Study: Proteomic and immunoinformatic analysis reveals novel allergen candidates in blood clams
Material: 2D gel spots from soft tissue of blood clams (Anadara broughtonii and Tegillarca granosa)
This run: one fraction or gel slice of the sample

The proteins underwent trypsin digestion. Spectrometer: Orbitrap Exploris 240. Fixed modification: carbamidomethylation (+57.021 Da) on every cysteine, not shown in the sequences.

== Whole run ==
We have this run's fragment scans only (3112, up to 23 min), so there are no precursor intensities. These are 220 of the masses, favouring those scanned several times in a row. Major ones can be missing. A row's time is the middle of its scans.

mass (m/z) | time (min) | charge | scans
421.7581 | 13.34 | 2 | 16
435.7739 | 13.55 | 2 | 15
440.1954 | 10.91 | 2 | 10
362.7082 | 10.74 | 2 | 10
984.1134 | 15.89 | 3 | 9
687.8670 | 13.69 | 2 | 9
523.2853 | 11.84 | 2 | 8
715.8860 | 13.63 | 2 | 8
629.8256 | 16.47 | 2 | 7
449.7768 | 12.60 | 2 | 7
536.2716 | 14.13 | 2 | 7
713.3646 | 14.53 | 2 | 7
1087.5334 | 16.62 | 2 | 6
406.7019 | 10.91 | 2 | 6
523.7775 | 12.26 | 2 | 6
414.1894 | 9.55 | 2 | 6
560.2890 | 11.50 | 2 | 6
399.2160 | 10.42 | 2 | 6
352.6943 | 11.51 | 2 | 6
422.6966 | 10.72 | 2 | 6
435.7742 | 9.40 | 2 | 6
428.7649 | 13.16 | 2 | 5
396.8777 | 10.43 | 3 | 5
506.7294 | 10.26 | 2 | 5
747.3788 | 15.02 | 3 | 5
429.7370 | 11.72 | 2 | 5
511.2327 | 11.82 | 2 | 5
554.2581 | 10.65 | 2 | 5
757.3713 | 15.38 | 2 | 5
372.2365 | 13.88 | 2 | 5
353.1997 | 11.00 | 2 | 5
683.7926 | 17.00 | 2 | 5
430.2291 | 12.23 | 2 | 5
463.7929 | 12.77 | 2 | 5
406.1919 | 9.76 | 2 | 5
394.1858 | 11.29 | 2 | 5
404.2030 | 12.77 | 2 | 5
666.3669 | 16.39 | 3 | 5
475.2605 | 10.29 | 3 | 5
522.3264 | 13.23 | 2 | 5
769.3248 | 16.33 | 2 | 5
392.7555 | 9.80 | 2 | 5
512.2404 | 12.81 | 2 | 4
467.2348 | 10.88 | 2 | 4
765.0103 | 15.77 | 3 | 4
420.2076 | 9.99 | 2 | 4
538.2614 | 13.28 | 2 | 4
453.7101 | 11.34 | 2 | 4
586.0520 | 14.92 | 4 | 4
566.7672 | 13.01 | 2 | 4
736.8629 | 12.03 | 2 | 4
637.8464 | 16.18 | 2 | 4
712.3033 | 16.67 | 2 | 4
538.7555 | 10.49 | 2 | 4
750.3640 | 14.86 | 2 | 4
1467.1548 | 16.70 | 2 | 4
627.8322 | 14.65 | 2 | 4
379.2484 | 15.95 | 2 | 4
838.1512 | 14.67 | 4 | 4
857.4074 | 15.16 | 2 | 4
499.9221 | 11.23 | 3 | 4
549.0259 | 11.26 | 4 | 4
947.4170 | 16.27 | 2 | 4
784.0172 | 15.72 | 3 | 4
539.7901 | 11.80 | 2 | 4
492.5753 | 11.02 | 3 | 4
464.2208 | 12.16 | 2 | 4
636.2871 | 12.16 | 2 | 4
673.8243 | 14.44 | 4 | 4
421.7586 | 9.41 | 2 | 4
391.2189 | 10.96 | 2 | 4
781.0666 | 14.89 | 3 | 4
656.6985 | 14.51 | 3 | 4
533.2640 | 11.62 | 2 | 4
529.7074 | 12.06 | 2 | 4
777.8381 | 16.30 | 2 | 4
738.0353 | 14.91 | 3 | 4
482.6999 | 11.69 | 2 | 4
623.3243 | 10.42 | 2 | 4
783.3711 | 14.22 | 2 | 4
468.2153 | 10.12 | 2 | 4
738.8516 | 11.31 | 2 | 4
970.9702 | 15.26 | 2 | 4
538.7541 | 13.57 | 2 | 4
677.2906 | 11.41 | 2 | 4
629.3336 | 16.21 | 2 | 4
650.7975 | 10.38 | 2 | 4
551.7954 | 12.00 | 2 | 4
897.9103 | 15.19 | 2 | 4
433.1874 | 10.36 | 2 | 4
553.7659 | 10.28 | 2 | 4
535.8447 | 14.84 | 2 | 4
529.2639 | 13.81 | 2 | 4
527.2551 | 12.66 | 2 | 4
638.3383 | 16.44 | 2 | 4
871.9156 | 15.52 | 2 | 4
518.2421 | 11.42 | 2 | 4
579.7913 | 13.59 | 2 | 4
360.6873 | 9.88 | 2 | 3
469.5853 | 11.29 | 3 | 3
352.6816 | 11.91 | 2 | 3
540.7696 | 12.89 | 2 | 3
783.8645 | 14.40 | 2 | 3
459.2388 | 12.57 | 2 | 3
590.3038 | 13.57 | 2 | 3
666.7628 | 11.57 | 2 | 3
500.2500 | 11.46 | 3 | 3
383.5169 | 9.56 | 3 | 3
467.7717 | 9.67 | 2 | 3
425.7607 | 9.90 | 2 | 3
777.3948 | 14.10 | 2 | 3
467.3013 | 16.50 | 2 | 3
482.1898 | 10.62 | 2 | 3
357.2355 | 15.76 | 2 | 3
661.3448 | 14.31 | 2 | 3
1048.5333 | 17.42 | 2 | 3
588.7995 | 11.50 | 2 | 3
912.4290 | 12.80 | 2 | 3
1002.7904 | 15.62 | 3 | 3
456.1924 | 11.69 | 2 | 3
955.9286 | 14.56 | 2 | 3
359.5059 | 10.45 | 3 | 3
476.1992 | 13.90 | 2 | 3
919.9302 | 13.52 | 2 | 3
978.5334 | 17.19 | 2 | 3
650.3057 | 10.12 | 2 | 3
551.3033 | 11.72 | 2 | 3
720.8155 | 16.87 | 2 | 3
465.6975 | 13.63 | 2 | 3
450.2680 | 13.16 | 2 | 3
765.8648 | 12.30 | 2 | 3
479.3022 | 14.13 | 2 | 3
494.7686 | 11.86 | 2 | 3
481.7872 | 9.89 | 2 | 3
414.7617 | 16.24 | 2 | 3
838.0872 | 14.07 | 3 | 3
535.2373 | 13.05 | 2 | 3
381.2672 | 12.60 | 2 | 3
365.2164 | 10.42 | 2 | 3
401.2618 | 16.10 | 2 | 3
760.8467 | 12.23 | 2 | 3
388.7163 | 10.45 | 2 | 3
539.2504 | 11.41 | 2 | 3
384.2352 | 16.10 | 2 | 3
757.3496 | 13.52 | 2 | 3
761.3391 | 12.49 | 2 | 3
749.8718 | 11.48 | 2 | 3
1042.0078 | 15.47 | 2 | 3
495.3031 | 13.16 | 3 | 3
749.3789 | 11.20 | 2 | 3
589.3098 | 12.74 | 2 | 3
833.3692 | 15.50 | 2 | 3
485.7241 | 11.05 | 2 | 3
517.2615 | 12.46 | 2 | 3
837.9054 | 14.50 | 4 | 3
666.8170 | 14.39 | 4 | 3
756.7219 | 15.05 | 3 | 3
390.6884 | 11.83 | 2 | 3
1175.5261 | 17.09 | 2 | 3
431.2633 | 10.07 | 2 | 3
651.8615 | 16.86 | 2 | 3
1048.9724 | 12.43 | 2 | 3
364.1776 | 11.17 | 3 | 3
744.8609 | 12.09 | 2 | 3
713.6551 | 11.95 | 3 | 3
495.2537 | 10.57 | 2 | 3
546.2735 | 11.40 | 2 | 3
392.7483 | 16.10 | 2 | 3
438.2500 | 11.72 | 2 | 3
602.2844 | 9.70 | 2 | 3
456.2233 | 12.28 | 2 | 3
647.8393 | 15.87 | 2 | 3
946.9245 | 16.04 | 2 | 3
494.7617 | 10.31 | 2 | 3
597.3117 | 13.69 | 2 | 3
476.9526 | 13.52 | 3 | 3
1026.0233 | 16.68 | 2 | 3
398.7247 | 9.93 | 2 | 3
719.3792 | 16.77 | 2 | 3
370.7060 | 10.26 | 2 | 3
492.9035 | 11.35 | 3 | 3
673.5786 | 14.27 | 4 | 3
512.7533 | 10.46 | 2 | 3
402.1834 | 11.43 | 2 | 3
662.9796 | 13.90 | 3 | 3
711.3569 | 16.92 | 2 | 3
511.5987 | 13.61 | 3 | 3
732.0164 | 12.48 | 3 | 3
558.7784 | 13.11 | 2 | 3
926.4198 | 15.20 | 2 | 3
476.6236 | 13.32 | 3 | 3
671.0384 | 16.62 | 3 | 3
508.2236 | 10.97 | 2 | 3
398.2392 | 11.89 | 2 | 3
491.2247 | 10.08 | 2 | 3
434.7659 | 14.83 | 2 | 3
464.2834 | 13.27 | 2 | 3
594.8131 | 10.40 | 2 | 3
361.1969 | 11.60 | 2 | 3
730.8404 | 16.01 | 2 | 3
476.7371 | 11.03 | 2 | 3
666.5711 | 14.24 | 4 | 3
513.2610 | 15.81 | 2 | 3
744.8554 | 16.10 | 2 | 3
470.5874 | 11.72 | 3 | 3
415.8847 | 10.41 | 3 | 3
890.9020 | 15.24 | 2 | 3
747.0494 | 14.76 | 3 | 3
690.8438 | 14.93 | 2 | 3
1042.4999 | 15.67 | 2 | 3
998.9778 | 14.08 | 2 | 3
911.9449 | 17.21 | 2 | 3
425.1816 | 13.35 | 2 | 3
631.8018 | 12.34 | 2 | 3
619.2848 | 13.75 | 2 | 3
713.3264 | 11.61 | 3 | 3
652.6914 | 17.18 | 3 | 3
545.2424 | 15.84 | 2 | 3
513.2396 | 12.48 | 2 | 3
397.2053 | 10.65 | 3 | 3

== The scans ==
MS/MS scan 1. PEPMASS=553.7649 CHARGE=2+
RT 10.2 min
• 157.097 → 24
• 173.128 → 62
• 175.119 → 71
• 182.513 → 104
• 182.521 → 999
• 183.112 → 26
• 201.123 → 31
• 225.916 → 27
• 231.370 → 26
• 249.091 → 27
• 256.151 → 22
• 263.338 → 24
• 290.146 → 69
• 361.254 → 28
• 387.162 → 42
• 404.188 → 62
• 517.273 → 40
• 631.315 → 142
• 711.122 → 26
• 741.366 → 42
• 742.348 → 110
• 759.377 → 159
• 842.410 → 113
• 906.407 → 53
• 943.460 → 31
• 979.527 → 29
What each peak is:
173.128  a2
175.119  y1
183.112  b2-H2O
201.123  b2
290.146  y2
387.162  y3-NH3
404.188  y3
517.273  y4
631.315  y5
741.366  y6-H2O
742.348  y6-NH3
759.377  y6
842.410  y7-CH4SO
906.407  y7
943.460  y8-CH4SO
Putative peptide: VTM(+15.99)QNLNDR, almost certain, 99%

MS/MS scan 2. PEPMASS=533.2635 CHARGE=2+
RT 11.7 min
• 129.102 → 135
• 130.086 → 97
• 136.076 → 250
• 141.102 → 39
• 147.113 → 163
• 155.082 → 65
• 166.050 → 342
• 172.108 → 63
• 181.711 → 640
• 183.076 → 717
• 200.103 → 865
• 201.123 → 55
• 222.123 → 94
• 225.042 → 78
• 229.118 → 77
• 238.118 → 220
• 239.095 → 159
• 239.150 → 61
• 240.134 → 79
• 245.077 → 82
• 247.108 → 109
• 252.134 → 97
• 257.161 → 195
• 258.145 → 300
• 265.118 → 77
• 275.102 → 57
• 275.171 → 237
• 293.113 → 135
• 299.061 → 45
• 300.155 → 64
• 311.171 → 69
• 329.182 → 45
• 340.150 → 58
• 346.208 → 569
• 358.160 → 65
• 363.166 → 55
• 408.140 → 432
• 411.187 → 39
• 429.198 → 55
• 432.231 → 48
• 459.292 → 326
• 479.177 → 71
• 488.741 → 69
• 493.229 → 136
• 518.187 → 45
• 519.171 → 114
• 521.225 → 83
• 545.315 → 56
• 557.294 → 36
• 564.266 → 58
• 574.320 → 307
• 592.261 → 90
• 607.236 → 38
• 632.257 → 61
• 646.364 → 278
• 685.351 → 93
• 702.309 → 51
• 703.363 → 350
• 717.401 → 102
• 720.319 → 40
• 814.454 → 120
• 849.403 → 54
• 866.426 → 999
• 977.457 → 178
What each peak is:
129.102  y1-H2O
130.086  y1-NH3
136.076  imm(Y)
147.113  y1
172.108  a2
183.076  b2-NH3
200.103  b2
201.123  internal-DI-CO
229.118  internal-DI
245.077  internal-ED
257.161  y2-H2O
258.145  y2-NH3
265.118  internal-YE-CO
275.102  internal-YE-H2O
275.171  y2
293.113  internal-YE
300.155  internal-DIA
329.182  y3-NH3
340.150  internal-EDI-H2O
346.208  y3
358.160  internal-EDI
363.166  b3
408.140  internal-YED
429.198  internal-EDIA
459.292  y4
488.741  y8-H2O++
521.225  internal-YEDI
557.294  y5-NH3
574.320  y5
607.236  b5
685.351  y6-H2O
702.309  b6-H2O
703.363  y6
720.319  b6
849.403  y7-NH3
866.426  y7
977.457  y8-NH3
Putative peptide: AQYEDIAQK, almost certain, 98%

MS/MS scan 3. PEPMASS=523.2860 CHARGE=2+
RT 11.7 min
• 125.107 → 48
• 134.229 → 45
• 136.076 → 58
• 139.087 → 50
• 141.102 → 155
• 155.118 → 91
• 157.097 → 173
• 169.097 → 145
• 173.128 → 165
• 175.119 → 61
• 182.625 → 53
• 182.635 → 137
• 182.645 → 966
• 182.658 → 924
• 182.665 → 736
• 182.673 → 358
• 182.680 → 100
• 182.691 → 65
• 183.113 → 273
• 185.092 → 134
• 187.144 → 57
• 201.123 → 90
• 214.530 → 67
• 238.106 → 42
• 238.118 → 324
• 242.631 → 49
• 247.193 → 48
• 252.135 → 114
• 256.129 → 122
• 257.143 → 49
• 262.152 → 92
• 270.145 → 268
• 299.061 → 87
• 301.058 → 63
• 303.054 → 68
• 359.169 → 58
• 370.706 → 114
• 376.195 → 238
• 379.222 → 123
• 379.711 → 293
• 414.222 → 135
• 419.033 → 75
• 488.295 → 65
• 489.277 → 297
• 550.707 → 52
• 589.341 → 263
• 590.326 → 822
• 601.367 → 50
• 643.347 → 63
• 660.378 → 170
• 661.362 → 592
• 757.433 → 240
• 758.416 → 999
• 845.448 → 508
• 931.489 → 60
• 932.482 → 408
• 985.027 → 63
What each peak is:
141.102  internal-PA-CO
157.097  internal-SP-CO
169.097  internal-PA
173.128  a2
175.119  y1
183.113  b2-H2O
185.092  internal-SP
201.123  b2
238.118  internal-SPA-H2O
256.129  internal-SPA
262.152  y2
270.145  b3-H2O
359.169  y3-NH3
370.706  y7-H2O++
376.195  y3
379.711  y7++
414.222  y8-H2O++
489.277  y4
590.326  y5
643.347  y6-H2O
661.362  y6
758.416  y7
845.448  y8
932.482  y9
Putative peptide: LSSPATLNSR, almost certain, 99%

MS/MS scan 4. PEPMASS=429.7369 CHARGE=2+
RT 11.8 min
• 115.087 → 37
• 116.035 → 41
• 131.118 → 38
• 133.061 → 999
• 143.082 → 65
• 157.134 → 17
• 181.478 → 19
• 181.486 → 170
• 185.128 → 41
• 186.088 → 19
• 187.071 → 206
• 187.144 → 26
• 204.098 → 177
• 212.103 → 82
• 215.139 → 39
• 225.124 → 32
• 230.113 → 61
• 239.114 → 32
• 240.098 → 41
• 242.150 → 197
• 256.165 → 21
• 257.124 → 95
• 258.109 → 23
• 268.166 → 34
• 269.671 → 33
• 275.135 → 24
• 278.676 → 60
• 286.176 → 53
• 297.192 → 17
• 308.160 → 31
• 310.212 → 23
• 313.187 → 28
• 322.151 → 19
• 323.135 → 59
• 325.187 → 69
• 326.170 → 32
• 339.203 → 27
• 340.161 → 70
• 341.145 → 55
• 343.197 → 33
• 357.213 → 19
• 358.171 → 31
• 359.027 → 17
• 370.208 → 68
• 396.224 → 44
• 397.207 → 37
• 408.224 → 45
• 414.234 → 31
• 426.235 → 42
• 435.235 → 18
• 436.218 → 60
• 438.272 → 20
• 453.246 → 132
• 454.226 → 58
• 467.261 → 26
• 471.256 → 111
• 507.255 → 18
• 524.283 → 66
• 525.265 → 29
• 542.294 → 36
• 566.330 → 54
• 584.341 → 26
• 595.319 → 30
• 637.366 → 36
What each peak is:
115.087  internal-AA-CO
116.035  y1-NH3
133.061  y1
143.082  internal-AA
157.134  internal-IA-CO
185.128  internal-IA
186.088  y2-H2O
187.071  y2-NH3
187.144  internal-TI-CO
204.098  y2
212.103  internal-QT-H2O
215.139  internal-TI
225.124  b2-NH3
230.113  internal-QT
242.150  b2
256.165  internal-IAA
257.124  y3-H2O
258.109  y3-NH3
268.166  internal-TIA-H2O
275.135  y3
286.176  internal-TIA
325.187  internal-QTI-H2O
340.161  internal-QQT-H2O
343.197  internal-QTI
357.213  internal-TIAA
358.171  internal-QQT
370.208  b3
414.234  internal-QTIA
453.246  b4-H2O
454.226  b4-NH3
471.256  b4
566.330  b5-H2O
584.341  b5
637.366  b6-H2O
Putative peptide: IQQTIAAN, almost certain, 99%

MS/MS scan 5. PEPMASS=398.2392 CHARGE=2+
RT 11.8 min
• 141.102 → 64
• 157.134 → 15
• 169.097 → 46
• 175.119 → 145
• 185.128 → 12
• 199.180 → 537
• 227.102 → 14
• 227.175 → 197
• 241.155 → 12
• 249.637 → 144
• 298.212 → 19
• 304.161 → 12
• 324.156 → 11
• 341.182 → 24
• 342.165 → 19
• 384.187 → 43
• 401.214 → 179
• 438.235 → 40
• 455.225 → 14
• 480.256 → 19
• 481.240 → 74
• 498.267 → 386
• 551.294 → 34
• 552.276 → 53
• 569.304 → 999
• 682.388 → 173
What each peak is:
141.102  internal-AP-CO
157.134  internal-IA-CO
169.097  internal-AP
175.119  y1
185.128  internal-IA
199.180  a2
227.102  internal-PE
227.175  b2
249.637  y4++
298.212  b3
304.161  y2
324.156  internal-PPE
384.187  y3-NH3
401.214  y3
480.256  y4-H2O
481.240  y4-NH3
498.267  y4
551.294  y5-H2O
552.276  y5-NH3
569.304  y5
682.388  y6
Putative peptide: IIAPPER, about even, 45% or LIAPPER, about even, 45% or ILAPPER, less likely, 10%

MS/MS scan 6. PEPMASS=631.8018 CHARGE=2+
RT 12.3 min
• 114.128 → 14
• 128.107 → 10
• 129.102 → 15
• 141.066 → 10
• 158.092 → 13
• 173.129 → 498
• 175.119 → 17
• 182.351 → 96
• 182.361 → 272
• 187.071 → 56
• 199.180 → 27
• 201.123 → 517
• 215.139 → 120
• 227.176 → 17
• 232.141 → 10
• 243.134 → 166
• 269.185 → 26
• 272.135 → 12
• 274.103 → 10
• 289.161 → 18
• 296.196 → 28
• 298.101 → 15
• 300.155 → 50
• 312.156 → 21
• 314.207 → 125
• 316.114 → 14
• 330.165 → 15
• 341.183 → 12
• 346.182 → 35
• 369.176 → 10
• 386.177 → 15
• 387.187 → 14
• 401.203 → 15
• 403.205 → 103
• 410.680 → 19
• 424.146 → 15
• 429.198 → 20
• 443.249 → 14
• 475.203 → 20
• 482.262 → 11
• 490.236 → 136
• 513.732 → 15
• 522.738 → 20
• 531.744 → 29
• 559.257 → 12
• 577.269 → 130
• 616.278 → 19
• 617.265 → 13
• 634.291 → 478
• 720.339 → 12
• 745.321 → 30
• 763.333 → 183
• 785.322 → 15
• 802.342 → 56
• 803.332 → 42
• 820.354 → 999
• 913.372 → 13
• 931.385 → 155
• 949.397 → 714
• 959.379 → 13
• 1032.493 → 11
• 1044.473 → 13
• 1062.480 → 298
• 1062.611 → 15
What each peak is:
158.092  y1-NH3
173.129  a2
175.119  y1
187.071  internal-EG
199.180  internal-LL-CO
201.123  b2
215.139  internal-LE-CO
227.176  internal-LL
232.141  y2
243.134  internal-LE
272.135  y3-NH3
274.103  internal-EGS
289.161  y3
296.196  b3-H2O
298.101  internal-EGE-H2O
300.155  internal-LEG
314.207  b3
316.114  internal-EGE
346.182  y4
386.177  y5-NH3
403.205  y5
410.680  y10++
429.198  internal-LEGE
443.249  b4
475.203  y11++
482.262  b5-H2O
490.236  y6
522.738  y12-H2O++
531.744  y12++
559.257  y7-H2O
577.269  y7
616.278  y8-H2O
617.265  y8-NH3
634.291  y8
745.321  y9-H2O
763.333  y9
802.342  y10-H2O
803.332  y10-NH3
820.354  y10
931.385  y11-H2O
949.397  y11
1044.473  y12-H2O
1062.480  y12
Putative peptide: SLLEGEGSSGGGGR, almost certain, 99%

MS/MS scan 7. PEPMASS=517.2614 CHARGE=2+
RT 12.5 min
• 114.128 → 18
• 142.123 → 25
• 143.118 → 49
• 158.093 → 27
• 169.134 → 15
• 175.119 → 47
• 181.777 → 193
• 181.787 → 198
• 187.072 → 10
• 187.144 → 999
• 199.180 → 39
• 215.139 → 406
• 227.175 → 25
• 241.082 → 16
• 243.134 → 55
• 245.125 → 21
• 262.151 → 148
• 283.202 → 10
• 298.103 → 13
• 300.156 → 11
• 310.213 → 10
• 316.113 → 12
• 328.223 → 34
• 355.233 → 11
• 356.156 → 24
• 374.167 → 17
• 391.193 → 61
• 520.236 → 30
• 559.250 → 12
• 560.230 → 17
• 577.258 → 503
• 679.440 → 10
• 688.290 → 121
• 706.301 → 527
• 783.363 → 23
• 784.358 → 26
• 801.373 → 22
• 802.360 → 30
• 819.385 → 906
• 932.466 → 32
What each peak is:
158.093  y1-NH3
175.119  y1
187.072  internal-EG
187.144  a2
199.180  internal-LL-CO
215.139  b2
227.175  internal-LL
243.134  internal-LE
245.125  y2-NH3
262.151  y2
298.103  internal-EGE-H2O
300.156  internal-LEG
310.213  b3-H2O
316.113  internal-EGE
328.223  b3
374.167  y3-NH3
391.193  y3
520.236  y4
559.250  y5-H2O
560.230  y5-NH3
577.258  y5
688.290  y6-H2O
706.301  y6
801.373  y7-H2O
802.360  y7-NH3
819.385  y7
932.466  y8
Putative peptide: TLLEGEESR, almost certain, 99%

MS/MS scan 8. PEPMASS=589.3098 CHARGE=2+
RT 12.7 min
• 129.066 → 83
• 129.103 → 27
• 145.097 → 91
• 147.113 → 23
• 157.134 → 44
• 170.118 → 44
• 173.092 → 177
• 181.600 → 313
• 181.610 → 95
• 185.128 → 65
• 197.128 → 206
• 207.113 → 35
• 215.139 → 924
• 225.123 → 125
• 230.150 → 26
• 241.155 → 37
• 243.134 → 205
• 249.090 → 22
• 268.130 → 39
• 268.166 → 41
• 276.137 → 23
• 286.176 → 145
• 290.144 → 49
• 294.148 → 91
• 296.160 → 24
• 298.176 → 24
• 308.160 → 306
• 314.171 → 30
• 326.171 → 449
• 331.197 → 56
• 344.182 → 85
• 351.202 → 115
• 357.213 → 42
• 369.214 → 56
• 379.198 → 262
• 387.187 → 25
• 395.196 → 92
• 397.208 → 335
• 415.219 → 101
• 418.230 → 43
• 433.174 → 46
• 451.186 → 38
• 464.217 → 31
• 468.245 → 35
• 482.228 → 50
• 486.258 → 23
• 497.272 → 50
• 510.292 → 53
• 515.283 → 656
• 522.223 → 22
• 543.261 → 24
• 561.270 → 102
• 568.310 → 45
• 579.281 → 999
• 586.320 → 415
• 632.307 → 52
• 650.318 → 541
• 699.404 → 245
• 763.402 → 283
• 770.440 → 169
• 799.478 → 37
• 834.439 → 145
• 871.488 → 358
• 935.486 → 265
What each peak is:
129.103  y1-H2O
145.097  internal-TA-CO
147.113  y1
157.134  internal-AL-CO
173.092  internal-TA
185.128  internal-AL
215.139  a2
225.123  b2-H2O
230.150  y2-CH4SO
243.134  b2
249.090  internal-TM(+15.99)
268.166  internal-ITA-H2O
276.137  y2-H2O
286.176  internal-ITA
290.144  y5++
294.148  y2
326.171  b3-H2O
331.197  y3-CH4SO
344.182  b3
357.213  internal-TALA
369.214  internal-LAPS
395.196  y3
397.208  b4-H2O
415.219  b4
418.230  y4-CH4SO
433.174  internal-PSTM(+15.99)
464.217  y4-H2O
468.245  y9++
482.228  y4
510.292  b5-H2O
515.283  y5-CH4SO
561.270  y5-H2O
579.281  y5
586.320  y6-CH4SO
632.307  y6-H2O
650.318  y6
699.404  y7-CH4SO
763.402  y7
770.440  y8-CH4SO
834.439  y8
871.488  y9-CH4SO
935.486  y9
Putative peptide: EITALAPSTM(+15.99)K, almost certain, 99%

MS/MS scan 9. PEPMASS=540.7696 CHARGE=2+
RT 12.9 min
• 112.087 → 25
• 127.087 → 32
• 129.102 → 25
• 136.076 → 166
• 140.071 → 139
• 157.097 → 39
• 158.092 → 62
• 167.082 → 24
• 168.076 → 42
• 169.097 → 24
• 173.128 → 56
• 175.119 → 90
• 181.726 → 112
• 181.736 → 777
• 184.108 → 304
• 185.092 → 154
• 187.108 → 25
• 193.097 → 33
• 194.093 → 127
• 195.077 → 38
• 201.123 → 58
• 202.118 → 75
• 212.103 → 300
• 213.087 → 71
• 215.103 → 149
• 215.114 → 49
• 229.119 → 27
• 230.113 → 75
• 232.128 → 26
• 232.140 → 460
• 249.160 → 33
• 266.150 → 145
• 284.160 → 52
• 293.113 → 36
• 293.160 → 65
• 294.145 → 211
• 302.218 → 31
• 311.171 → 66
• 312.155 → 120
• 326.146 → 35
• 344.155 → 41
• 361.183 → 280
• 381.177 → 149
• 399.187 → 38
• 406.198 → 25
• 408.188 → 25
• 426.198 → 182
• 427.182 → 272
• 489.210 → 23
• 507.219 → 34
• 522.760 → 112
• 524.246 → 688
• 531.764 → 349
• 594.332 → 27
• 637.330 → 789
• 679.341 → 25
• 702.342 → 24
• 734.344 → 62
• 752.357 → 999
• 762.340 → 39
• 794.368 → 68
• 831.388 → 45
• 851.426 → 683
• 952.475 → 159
What each peak is:
112.087  imm(R-NH3)
136.076  imm(Y)
158.092  y1-NH3
173.128  internal-TV-CO
175.119  y1
187.108  internal-VD-CO
201.123  internal-TV
202.118  a2
212.103  b2-H2O
213.087  b2-NH3
215.103  internal-VD
215.114  y2-NH3
229.119  internal-DL
230.113  b2
232.140  y2
293.113  internal-YE
311.171  b3-H2O
312.155  b3-NH3
344.155  y3-NH3
361.183  y3
406.198  internal-LYE
426.198  b4-H2O
427.182  b4-NH3
507.219  y4-NH3
524.246  y4
531.764  precursor-H2O++
637.330  y5
702.342  b6-H2O
734.344  y6-H2O
752.357  y6
831.388  b7-H2O
851.426  y7
952.475  y8
Putative peptide: QTVDLYEGR, almost certain, 99%

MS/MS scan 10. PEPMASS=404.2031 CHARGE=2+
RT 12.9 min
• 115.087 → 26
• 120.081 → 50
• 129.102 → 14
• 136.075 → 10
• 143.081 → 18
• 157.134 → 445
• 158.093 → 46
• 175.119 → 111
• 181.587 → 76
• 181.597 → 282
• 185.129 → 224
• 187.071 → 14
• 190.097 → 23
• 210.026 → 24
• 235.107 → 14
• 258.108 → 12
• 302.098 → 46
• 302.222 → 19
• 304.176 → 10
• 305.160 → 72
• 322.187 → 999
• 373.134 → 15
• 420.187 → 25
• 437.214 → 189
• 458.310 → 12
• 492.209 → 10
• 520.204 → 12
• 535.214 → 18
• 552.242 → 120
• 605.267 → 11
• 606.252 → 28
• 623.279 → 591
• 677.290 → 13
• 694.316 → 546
What each peak is:
115.087  internal-AA-CO
120.081  imm(F)
143.081  internal-AA
157.134  a2
158.093  y1-NH3
175.119  y1
185.129  b2
187.071  internal-AD
258.108  internal-AAD
302.098  internal-ADD
304.176  y2-H2O
305.160  y2-NH3
322.187  y2
373.134  internal-AADD
420.187  y3-NH3
437.214  y3
535.214  y4-NH3
552.242  y4
605.267  y5-H2O
606.252  y5-NH3
623.279  y5
677.290  y6-NH3
694.316  y6
Putative peptide: LAADDFR, almost certain, 99%

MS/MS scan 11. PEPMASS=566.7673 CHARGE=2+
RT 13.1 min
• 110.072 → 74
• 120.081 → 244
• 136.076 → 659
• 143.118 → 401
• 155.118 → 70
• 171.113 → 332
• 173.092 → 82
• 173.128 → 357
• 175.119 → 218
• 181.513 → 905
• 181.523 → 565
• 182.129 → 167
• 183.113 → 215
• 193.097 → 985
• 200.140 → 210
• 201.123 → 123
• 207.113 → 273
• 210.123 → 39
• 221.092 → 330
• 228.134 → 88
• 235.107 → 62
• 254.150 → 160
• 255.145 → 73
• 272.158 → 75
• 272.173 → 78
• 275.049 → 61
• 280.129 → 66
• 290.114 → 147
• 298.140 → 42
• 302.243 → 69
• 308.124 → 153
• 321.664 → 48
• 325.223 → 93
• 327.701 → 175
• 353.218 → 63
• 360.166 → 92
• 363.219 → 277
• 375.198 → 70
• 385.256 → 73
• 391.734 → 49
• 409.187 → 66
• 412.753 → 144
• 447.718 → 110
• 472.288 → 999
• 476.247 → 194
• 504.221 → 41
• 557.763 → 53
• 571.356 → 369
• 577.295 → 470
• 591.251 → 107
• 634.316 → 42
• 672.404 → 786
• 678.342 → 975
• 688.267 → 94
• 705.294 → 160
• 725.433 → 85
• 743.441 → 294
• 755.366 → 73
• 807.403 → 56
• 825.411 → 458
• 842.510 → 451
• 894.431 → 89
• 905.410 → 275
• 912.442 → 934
What each peak is:
120.081  imm(F)
136.076  imm(Y)
175.119  y1
193.097  a2
221.092  b2
280.129  a3
290.114  b3-H2O
308.124  b3
375.198  y3
447.718  y8-H2O++
476.247  y4
557.763  precursor-H2O++
577.295  y5
678.342  y6
807.403  y7-H2O
825.411  y7
894.431  y8-H2O
912.442  y8
Putative peptide: GYSFTTTAER, almost certain, 99%

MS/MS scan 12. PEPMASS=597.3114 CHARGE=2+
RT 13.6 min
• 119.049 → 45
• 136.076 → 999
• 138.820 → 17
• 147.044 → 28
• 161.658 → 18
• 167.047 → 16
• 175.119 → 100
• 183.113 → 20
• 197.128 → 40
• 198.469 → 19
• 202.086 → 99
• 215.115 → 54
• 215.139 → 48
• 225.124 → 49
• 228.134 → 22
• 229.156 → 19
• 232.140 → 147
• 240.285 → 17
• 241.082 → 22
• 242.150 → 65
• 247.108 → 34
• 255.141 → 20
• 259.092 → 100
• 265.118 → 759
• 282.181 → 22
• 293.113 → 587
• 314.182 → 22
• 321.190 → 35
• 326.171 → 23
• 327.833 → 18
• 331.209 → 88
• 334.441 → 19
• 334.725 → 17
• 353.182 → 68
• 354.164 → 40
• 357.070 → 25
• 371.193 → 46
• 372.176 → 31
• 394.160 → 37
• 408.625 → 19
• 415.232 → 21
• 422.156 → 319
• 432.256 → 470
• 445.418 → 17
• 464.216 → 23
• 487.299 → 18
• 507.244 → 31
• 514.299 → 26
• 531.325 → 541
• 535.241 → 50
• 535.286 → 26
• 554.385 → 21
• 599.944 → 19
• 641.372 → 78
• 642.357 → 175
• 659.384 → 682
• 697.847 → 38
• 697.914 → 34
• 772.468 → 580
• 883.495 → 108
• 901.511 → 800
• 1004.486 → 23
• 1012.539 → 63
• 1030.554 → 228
What each peak is:
136.076  imm(Y)
175.119  y1
215.115  y2-NH3
228.134  internal-QV
232.140  y2
241.082  internal-EE-H2O
242.150  internal-LQ
259.092  internal-EE
265.118  a2
293.113  b2
314.182  y3-NH3
321.190  y6-H2O++
331.209  y3
353.182  internal-ELQ-H2O
354.164  internal-EEL-H2O
371.193  internal-ELQ
372.176  internal-EEL
394.160  a3
415.232  y4-NH3
422.156  b3
432.256  y4
507.244  a4
514.299  y5-NH3
531.325  y5
535.241  b4
641.372  y6-H2O
642.357  y6-NH3
659.384  y6
772.468  y7
883.495  y8-H2O
901.511  y8
1012.539  y9-H2O
1030.554  y9
Putative peptide: YEELQVTVGR, almost certain, 99%

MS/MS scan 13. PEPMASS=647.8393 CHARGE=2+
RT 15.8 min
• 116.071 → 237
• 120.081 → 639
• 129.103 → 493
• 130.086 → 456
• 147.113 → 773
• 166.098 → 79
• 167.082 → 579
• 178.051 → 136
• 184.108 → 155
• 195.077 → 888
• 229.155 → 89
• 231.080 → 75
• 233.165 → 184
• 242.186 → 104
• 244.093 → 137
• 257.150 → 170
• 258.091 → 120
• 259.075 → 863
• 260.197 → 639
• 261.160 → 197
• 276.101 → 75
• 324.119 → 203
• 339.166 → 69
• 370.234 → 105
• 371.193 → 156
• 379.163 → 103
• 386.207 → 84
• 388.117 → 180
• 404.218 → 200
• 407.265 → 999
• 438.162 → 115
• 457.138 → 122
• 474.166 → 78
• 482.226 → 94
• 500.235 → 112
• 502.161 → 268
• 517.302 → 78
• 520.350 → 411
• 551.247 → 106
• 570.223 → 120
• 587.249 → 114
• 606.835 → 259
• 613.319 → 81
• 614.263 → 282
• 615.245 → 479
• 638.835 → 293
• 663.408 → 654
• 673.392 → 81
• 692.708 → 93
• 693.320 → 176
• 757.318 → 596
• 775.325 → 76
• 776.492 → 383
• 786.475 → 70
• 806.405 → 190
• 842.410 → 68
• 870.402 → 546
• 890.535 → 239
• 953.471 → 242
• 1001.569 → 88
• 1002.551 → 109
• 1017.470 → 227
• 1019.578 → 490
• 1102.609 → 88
What each peak is:
120.081  imm(F)
129.103  y1-H2O
130.086  y1-NH3
147.113  y1
229.155  internal-IE(+14.02)-CO
233.165  internal-LF-CO
242.186  y2-H2O
244.093  internal-EN
257.150  internal-IE(+14.02)
258.091  b2-H2O
259.075  b2-NH3
260.197  y2
261.160  internal-LF
276.101  b2
370.234  internal-IE(+14.02)L
371.193  internal-NIE(+14.02)
386.207  internal-E(+14.02)LF-H2O
388.117  b3-NH3
404.218  internal-E(+14.02)LF
407.265  y3
500.235  internal-ENIE(+14.02)
502.161  b4-NH3
517.302  internal-IE(+14.02)LF
520.350  y4
614.263  b5-H2O
615.245  b5-NH3
638.835  precursor-H2O++
663.408  y5
757.318  b6-H2O
775.325  b6
776.492  y6
870.402  b7-H2O
890.535  y7
1001.569  y8-H2O
1002.551  y8-NH3
1017.470  b8-H2O
1019.578  y8
1102.609  y9-CH4SO
Putative peptide: QM(+15.99)ENIE(+14.02)LFLK, highly likely, 90%

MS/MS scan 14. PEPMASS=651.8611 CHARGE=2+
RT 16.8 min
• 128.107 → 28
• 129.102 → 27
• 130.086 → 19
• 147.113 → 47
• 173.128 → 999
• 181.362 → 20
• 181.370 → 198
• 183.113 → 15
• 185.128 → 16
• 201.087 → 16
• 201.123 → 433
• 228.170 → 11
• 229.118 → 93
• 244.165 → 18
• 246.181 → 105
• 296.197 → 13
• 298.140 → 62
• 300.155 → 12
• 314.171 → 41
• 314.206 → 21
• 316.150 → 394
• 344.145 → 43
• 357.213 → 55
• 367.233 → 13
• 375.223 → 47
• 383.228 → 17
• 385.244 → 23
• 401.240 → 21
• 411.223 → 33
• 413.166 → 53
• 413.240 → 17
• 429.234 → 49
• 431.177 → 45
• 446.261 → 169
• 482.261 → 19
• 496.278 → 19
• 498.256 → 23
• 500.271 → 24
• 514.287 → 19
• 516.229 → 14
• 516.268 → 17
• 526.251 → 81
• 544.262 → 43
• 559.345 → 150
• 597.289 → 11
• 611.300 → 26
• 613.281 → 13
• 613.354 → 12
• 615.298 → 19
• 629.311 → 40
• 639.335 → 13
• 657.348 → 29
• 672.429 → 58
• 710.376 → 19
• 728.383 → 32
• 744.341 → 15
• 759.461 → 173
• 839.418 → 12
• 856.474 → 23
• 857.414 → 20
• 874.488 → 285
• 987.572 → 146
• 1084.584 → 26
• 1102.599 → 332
What each peak is:
129.102  y1-H2O
130.086  y1-NH3
147.113  y1
173.128  a2
183.113  b2-H2O
185.128  internal-IA
201.087  internal-AE
201.123  b2
228.170  y2-H2O
229.118  internal-LD
246.181  y2
296.197  internal-SII-H2O
298.140  b3-H2O
300.155  internal-AEV
314.171  internal-IAE
314.206  internal-SII
316.150  b3
344.145  internal-DLD
357.213  y3-H2O
375.223  y3
385.244  internal-SIIA
401.240  a4
411.223  b4-H2O
413.240  internal-IAEV
429.234  b4
431.177  internal-DLDS
446.261  y4
516.268  a5
526.251  b5-H2O
544.262  b5
559.345  y5
613.281  b6-H2O
672.429  y6
759.461  y7
856.474  y8-H2O
874.488  y8
987.572  y9
1084.584  y10-H2O
1102.599  y10
Putative peptide: SLDLDSIIAEVK, almost certain, 99%

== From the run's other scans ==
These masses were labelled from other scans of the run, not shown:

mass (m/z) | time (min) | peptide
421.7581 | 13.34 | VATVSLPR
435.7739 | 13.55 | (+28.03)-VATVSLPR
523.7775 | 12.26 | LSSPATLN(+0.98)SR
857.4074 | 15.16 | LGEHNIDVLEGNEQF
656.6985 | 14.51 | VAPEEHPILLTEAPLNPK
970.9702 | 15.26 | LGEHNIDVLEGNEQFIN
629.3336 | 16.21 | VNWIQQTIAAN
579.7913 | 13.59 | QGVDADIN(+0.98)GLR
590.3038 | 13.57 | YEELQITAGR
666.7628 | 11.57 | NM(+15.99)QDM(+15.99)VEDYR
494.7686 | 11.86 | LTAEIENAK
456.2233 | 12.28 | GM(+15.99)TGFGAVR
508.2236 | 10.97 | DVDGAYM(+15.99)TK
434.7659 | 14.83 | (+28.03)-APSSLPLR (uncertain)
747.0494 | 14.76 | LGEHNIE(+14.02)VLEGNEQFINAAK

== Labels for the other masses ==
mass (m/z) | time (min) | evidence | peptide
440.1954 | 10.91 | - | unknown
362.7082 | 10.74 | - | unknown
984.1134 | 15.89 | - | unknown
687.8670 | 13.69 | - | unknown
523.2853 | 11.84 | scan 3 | LSSPATLNSR
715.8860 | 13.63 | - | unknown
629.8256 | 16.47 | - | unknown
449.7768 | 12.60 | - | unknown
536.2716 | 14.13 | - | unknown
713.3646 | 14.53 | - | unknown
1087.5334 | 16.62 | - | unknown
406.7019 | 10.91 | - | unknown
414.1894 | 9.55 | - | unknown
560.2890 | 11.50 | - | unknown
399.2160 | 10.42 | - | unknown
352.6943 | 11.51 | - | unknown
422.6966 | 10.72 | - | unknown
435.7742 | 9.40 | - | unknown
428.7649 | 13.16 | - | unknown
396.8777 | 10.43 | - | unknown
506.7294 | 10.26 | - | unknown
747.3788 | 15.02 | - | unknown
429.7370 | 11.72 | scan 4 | IQQTIAAN
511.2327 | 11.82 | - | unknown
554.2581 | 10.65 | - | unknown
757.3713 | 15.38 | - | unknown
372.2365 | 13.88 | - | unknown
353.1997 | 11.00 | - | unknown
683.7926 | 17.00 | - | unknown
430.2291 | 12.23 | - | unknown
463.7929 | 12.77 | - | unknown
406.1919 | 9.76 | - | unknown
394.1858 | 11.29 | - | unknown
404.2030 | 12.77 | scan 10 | LAADDFR
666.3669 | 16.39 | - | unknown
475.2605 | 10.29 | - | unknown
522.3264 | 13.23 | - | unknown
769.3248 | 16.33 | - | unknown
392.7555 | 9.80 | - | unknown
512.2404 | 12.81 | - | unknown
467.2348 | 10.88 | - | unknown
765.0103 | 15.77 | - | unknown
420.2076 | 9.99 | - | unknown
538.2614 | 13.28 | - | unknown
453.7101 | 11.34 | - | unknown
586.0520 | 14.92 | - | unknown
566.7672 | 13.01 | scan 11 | GYSFTTTAER
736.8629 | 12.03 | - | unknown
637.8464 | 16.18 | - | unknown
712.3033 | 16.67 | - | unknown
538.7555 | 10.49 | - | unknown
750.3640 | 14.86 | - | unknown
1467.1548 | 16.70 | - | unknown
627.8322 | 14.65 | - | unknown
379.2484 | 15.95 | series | probably an ethoxylated polymer, in a series 44.026 Da apart in neutral mass
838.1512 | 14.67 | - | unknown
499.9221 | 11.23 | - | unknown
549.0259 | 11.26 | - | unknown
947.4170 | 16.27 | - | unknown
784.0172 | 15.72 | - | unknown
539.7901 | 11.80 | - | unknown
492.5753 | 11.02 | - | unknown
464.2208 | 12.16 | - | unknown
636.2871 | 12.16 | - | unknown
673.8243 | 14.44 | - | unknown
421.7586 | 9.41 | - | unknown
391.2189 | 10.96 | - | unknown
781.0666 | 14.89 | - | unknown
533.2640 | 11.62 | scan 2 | AQYEDIAQK
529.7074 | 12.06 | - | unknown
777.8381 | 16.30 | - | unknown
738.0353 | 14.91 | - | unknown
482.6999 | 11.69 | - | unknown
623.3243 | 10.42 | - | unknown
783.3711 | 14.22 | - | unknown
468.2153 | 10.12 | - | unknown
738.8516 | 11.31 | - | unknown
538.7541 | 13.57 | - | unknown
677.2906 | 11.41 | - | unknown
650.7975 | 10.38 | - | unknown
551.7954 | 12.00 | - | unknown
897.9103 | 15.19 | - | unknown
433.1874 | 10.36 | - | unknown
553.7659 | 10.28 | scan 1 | VTM(+15.99)QNLNDR
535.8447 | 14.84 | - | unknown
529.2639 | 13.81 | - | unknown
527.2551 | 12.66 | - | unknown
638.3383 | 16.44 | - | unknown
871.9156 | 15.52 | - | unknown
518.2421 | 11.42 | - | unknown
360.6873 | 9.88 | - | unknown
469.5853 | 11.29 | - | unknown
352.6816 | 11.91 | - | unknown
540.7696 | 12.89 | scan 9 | QTVDLYEGR
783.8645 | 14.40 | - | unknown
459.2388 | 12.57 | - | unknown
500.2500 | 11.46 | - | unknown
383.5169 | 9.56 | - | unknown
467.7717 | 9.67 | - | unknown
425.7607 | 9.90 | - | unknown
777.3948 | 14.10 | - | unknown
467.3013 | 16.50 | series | probably an ethoxylated polymer, in a series 44.026 Da apart in neutral mass
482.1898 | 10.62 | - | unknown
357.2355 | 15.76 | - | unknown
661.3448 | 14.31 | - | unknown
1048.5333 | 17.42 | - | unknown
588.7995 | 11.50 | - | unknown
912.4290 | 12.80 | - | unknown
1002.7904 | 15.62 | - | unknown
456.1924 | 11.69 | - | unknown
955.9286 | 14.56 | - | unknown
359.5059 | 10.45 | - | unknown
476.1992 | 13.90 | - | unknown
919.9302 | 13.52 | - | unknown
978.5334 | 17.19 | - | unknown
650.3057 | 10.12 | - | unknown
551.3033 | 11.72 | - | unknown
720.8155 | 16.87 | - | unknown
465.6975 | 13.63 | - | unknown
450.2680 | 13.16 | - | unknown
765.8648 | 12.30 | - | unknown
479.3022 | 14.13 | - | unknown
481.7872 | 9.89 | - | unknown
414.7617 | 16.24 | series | probably an ethoxylated polymer, in a series 44.026 Da apart in neutral mass
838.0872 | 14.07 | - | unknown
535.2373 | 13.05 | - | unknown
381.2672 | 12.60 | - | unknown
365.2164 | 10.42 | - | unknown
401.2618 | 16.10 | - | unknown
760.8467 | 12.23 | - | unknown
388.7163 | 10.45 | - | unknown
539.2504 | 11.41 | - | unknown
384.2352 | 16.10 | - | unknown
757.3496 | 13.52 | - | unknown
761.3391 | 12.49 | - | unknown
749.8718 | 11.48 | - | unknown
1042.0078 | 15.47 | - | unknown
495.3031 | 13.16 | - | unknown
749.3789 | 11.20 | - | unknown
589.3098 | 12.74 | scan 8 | EITALAPSTM(+15.99)K
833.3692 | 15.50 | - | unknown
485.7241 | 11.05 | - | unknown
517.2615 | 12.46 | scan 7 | TLLEGEESR
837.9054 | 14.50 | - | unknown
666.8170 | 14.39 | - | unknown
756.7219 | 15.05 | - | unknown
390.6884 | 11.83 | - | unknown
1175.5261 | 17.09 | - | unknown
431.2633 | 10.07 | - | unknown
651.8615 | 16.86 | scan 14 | SLDLDSIIAEVK
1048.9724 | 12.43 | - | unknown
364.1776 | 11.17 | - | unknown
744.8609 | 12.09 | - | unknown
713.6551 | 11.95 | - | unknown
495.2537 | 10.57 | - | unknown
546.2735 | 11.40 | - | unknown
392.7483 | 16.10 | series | probably an ethoxylated polymer, in a series 44.026 Da apart in neutral mass
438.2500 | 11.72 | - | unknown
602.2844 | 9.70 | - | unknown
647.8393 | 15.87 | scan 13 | QM(+15.99)ENIE(+14.02)LFLK
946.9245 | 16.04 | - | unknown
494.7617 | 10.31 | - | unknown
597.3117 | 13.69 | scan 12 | YEELQVTVGR
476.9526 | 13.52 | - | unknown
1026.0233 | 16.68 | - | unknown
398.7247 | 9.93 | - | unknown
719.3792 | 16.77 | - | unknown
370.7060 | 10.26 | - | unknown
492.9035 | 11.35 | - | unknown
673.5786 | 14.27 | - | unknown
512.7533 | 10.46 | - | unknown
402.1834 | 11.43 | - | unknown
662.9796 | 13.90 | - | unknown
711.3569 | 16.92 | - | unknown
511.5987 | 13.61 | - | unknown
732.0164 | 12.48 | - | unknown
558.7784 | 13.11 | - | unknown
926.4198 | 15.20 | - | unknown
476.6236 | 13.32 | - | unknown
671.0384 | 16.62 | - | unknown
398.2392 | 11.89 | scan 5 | IIAPPER (I or L uncertain)
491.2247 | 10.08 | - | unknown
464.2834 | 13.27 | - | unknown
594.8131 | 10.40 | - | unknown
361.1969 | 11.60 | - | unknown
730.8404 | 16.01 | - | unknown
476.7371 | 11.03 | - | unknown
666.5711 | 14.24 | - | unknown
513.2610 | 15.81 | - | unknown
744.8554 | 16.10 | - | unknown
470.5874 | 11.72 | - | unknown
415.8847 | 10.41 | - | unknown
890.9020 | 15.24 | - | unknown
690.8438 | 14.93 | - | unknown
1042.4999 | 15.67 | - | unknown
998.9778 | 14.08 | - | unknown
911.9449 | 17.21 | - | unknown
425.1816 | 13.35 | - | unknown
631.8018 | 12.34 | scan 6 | SLLEGEGSSGGGGR
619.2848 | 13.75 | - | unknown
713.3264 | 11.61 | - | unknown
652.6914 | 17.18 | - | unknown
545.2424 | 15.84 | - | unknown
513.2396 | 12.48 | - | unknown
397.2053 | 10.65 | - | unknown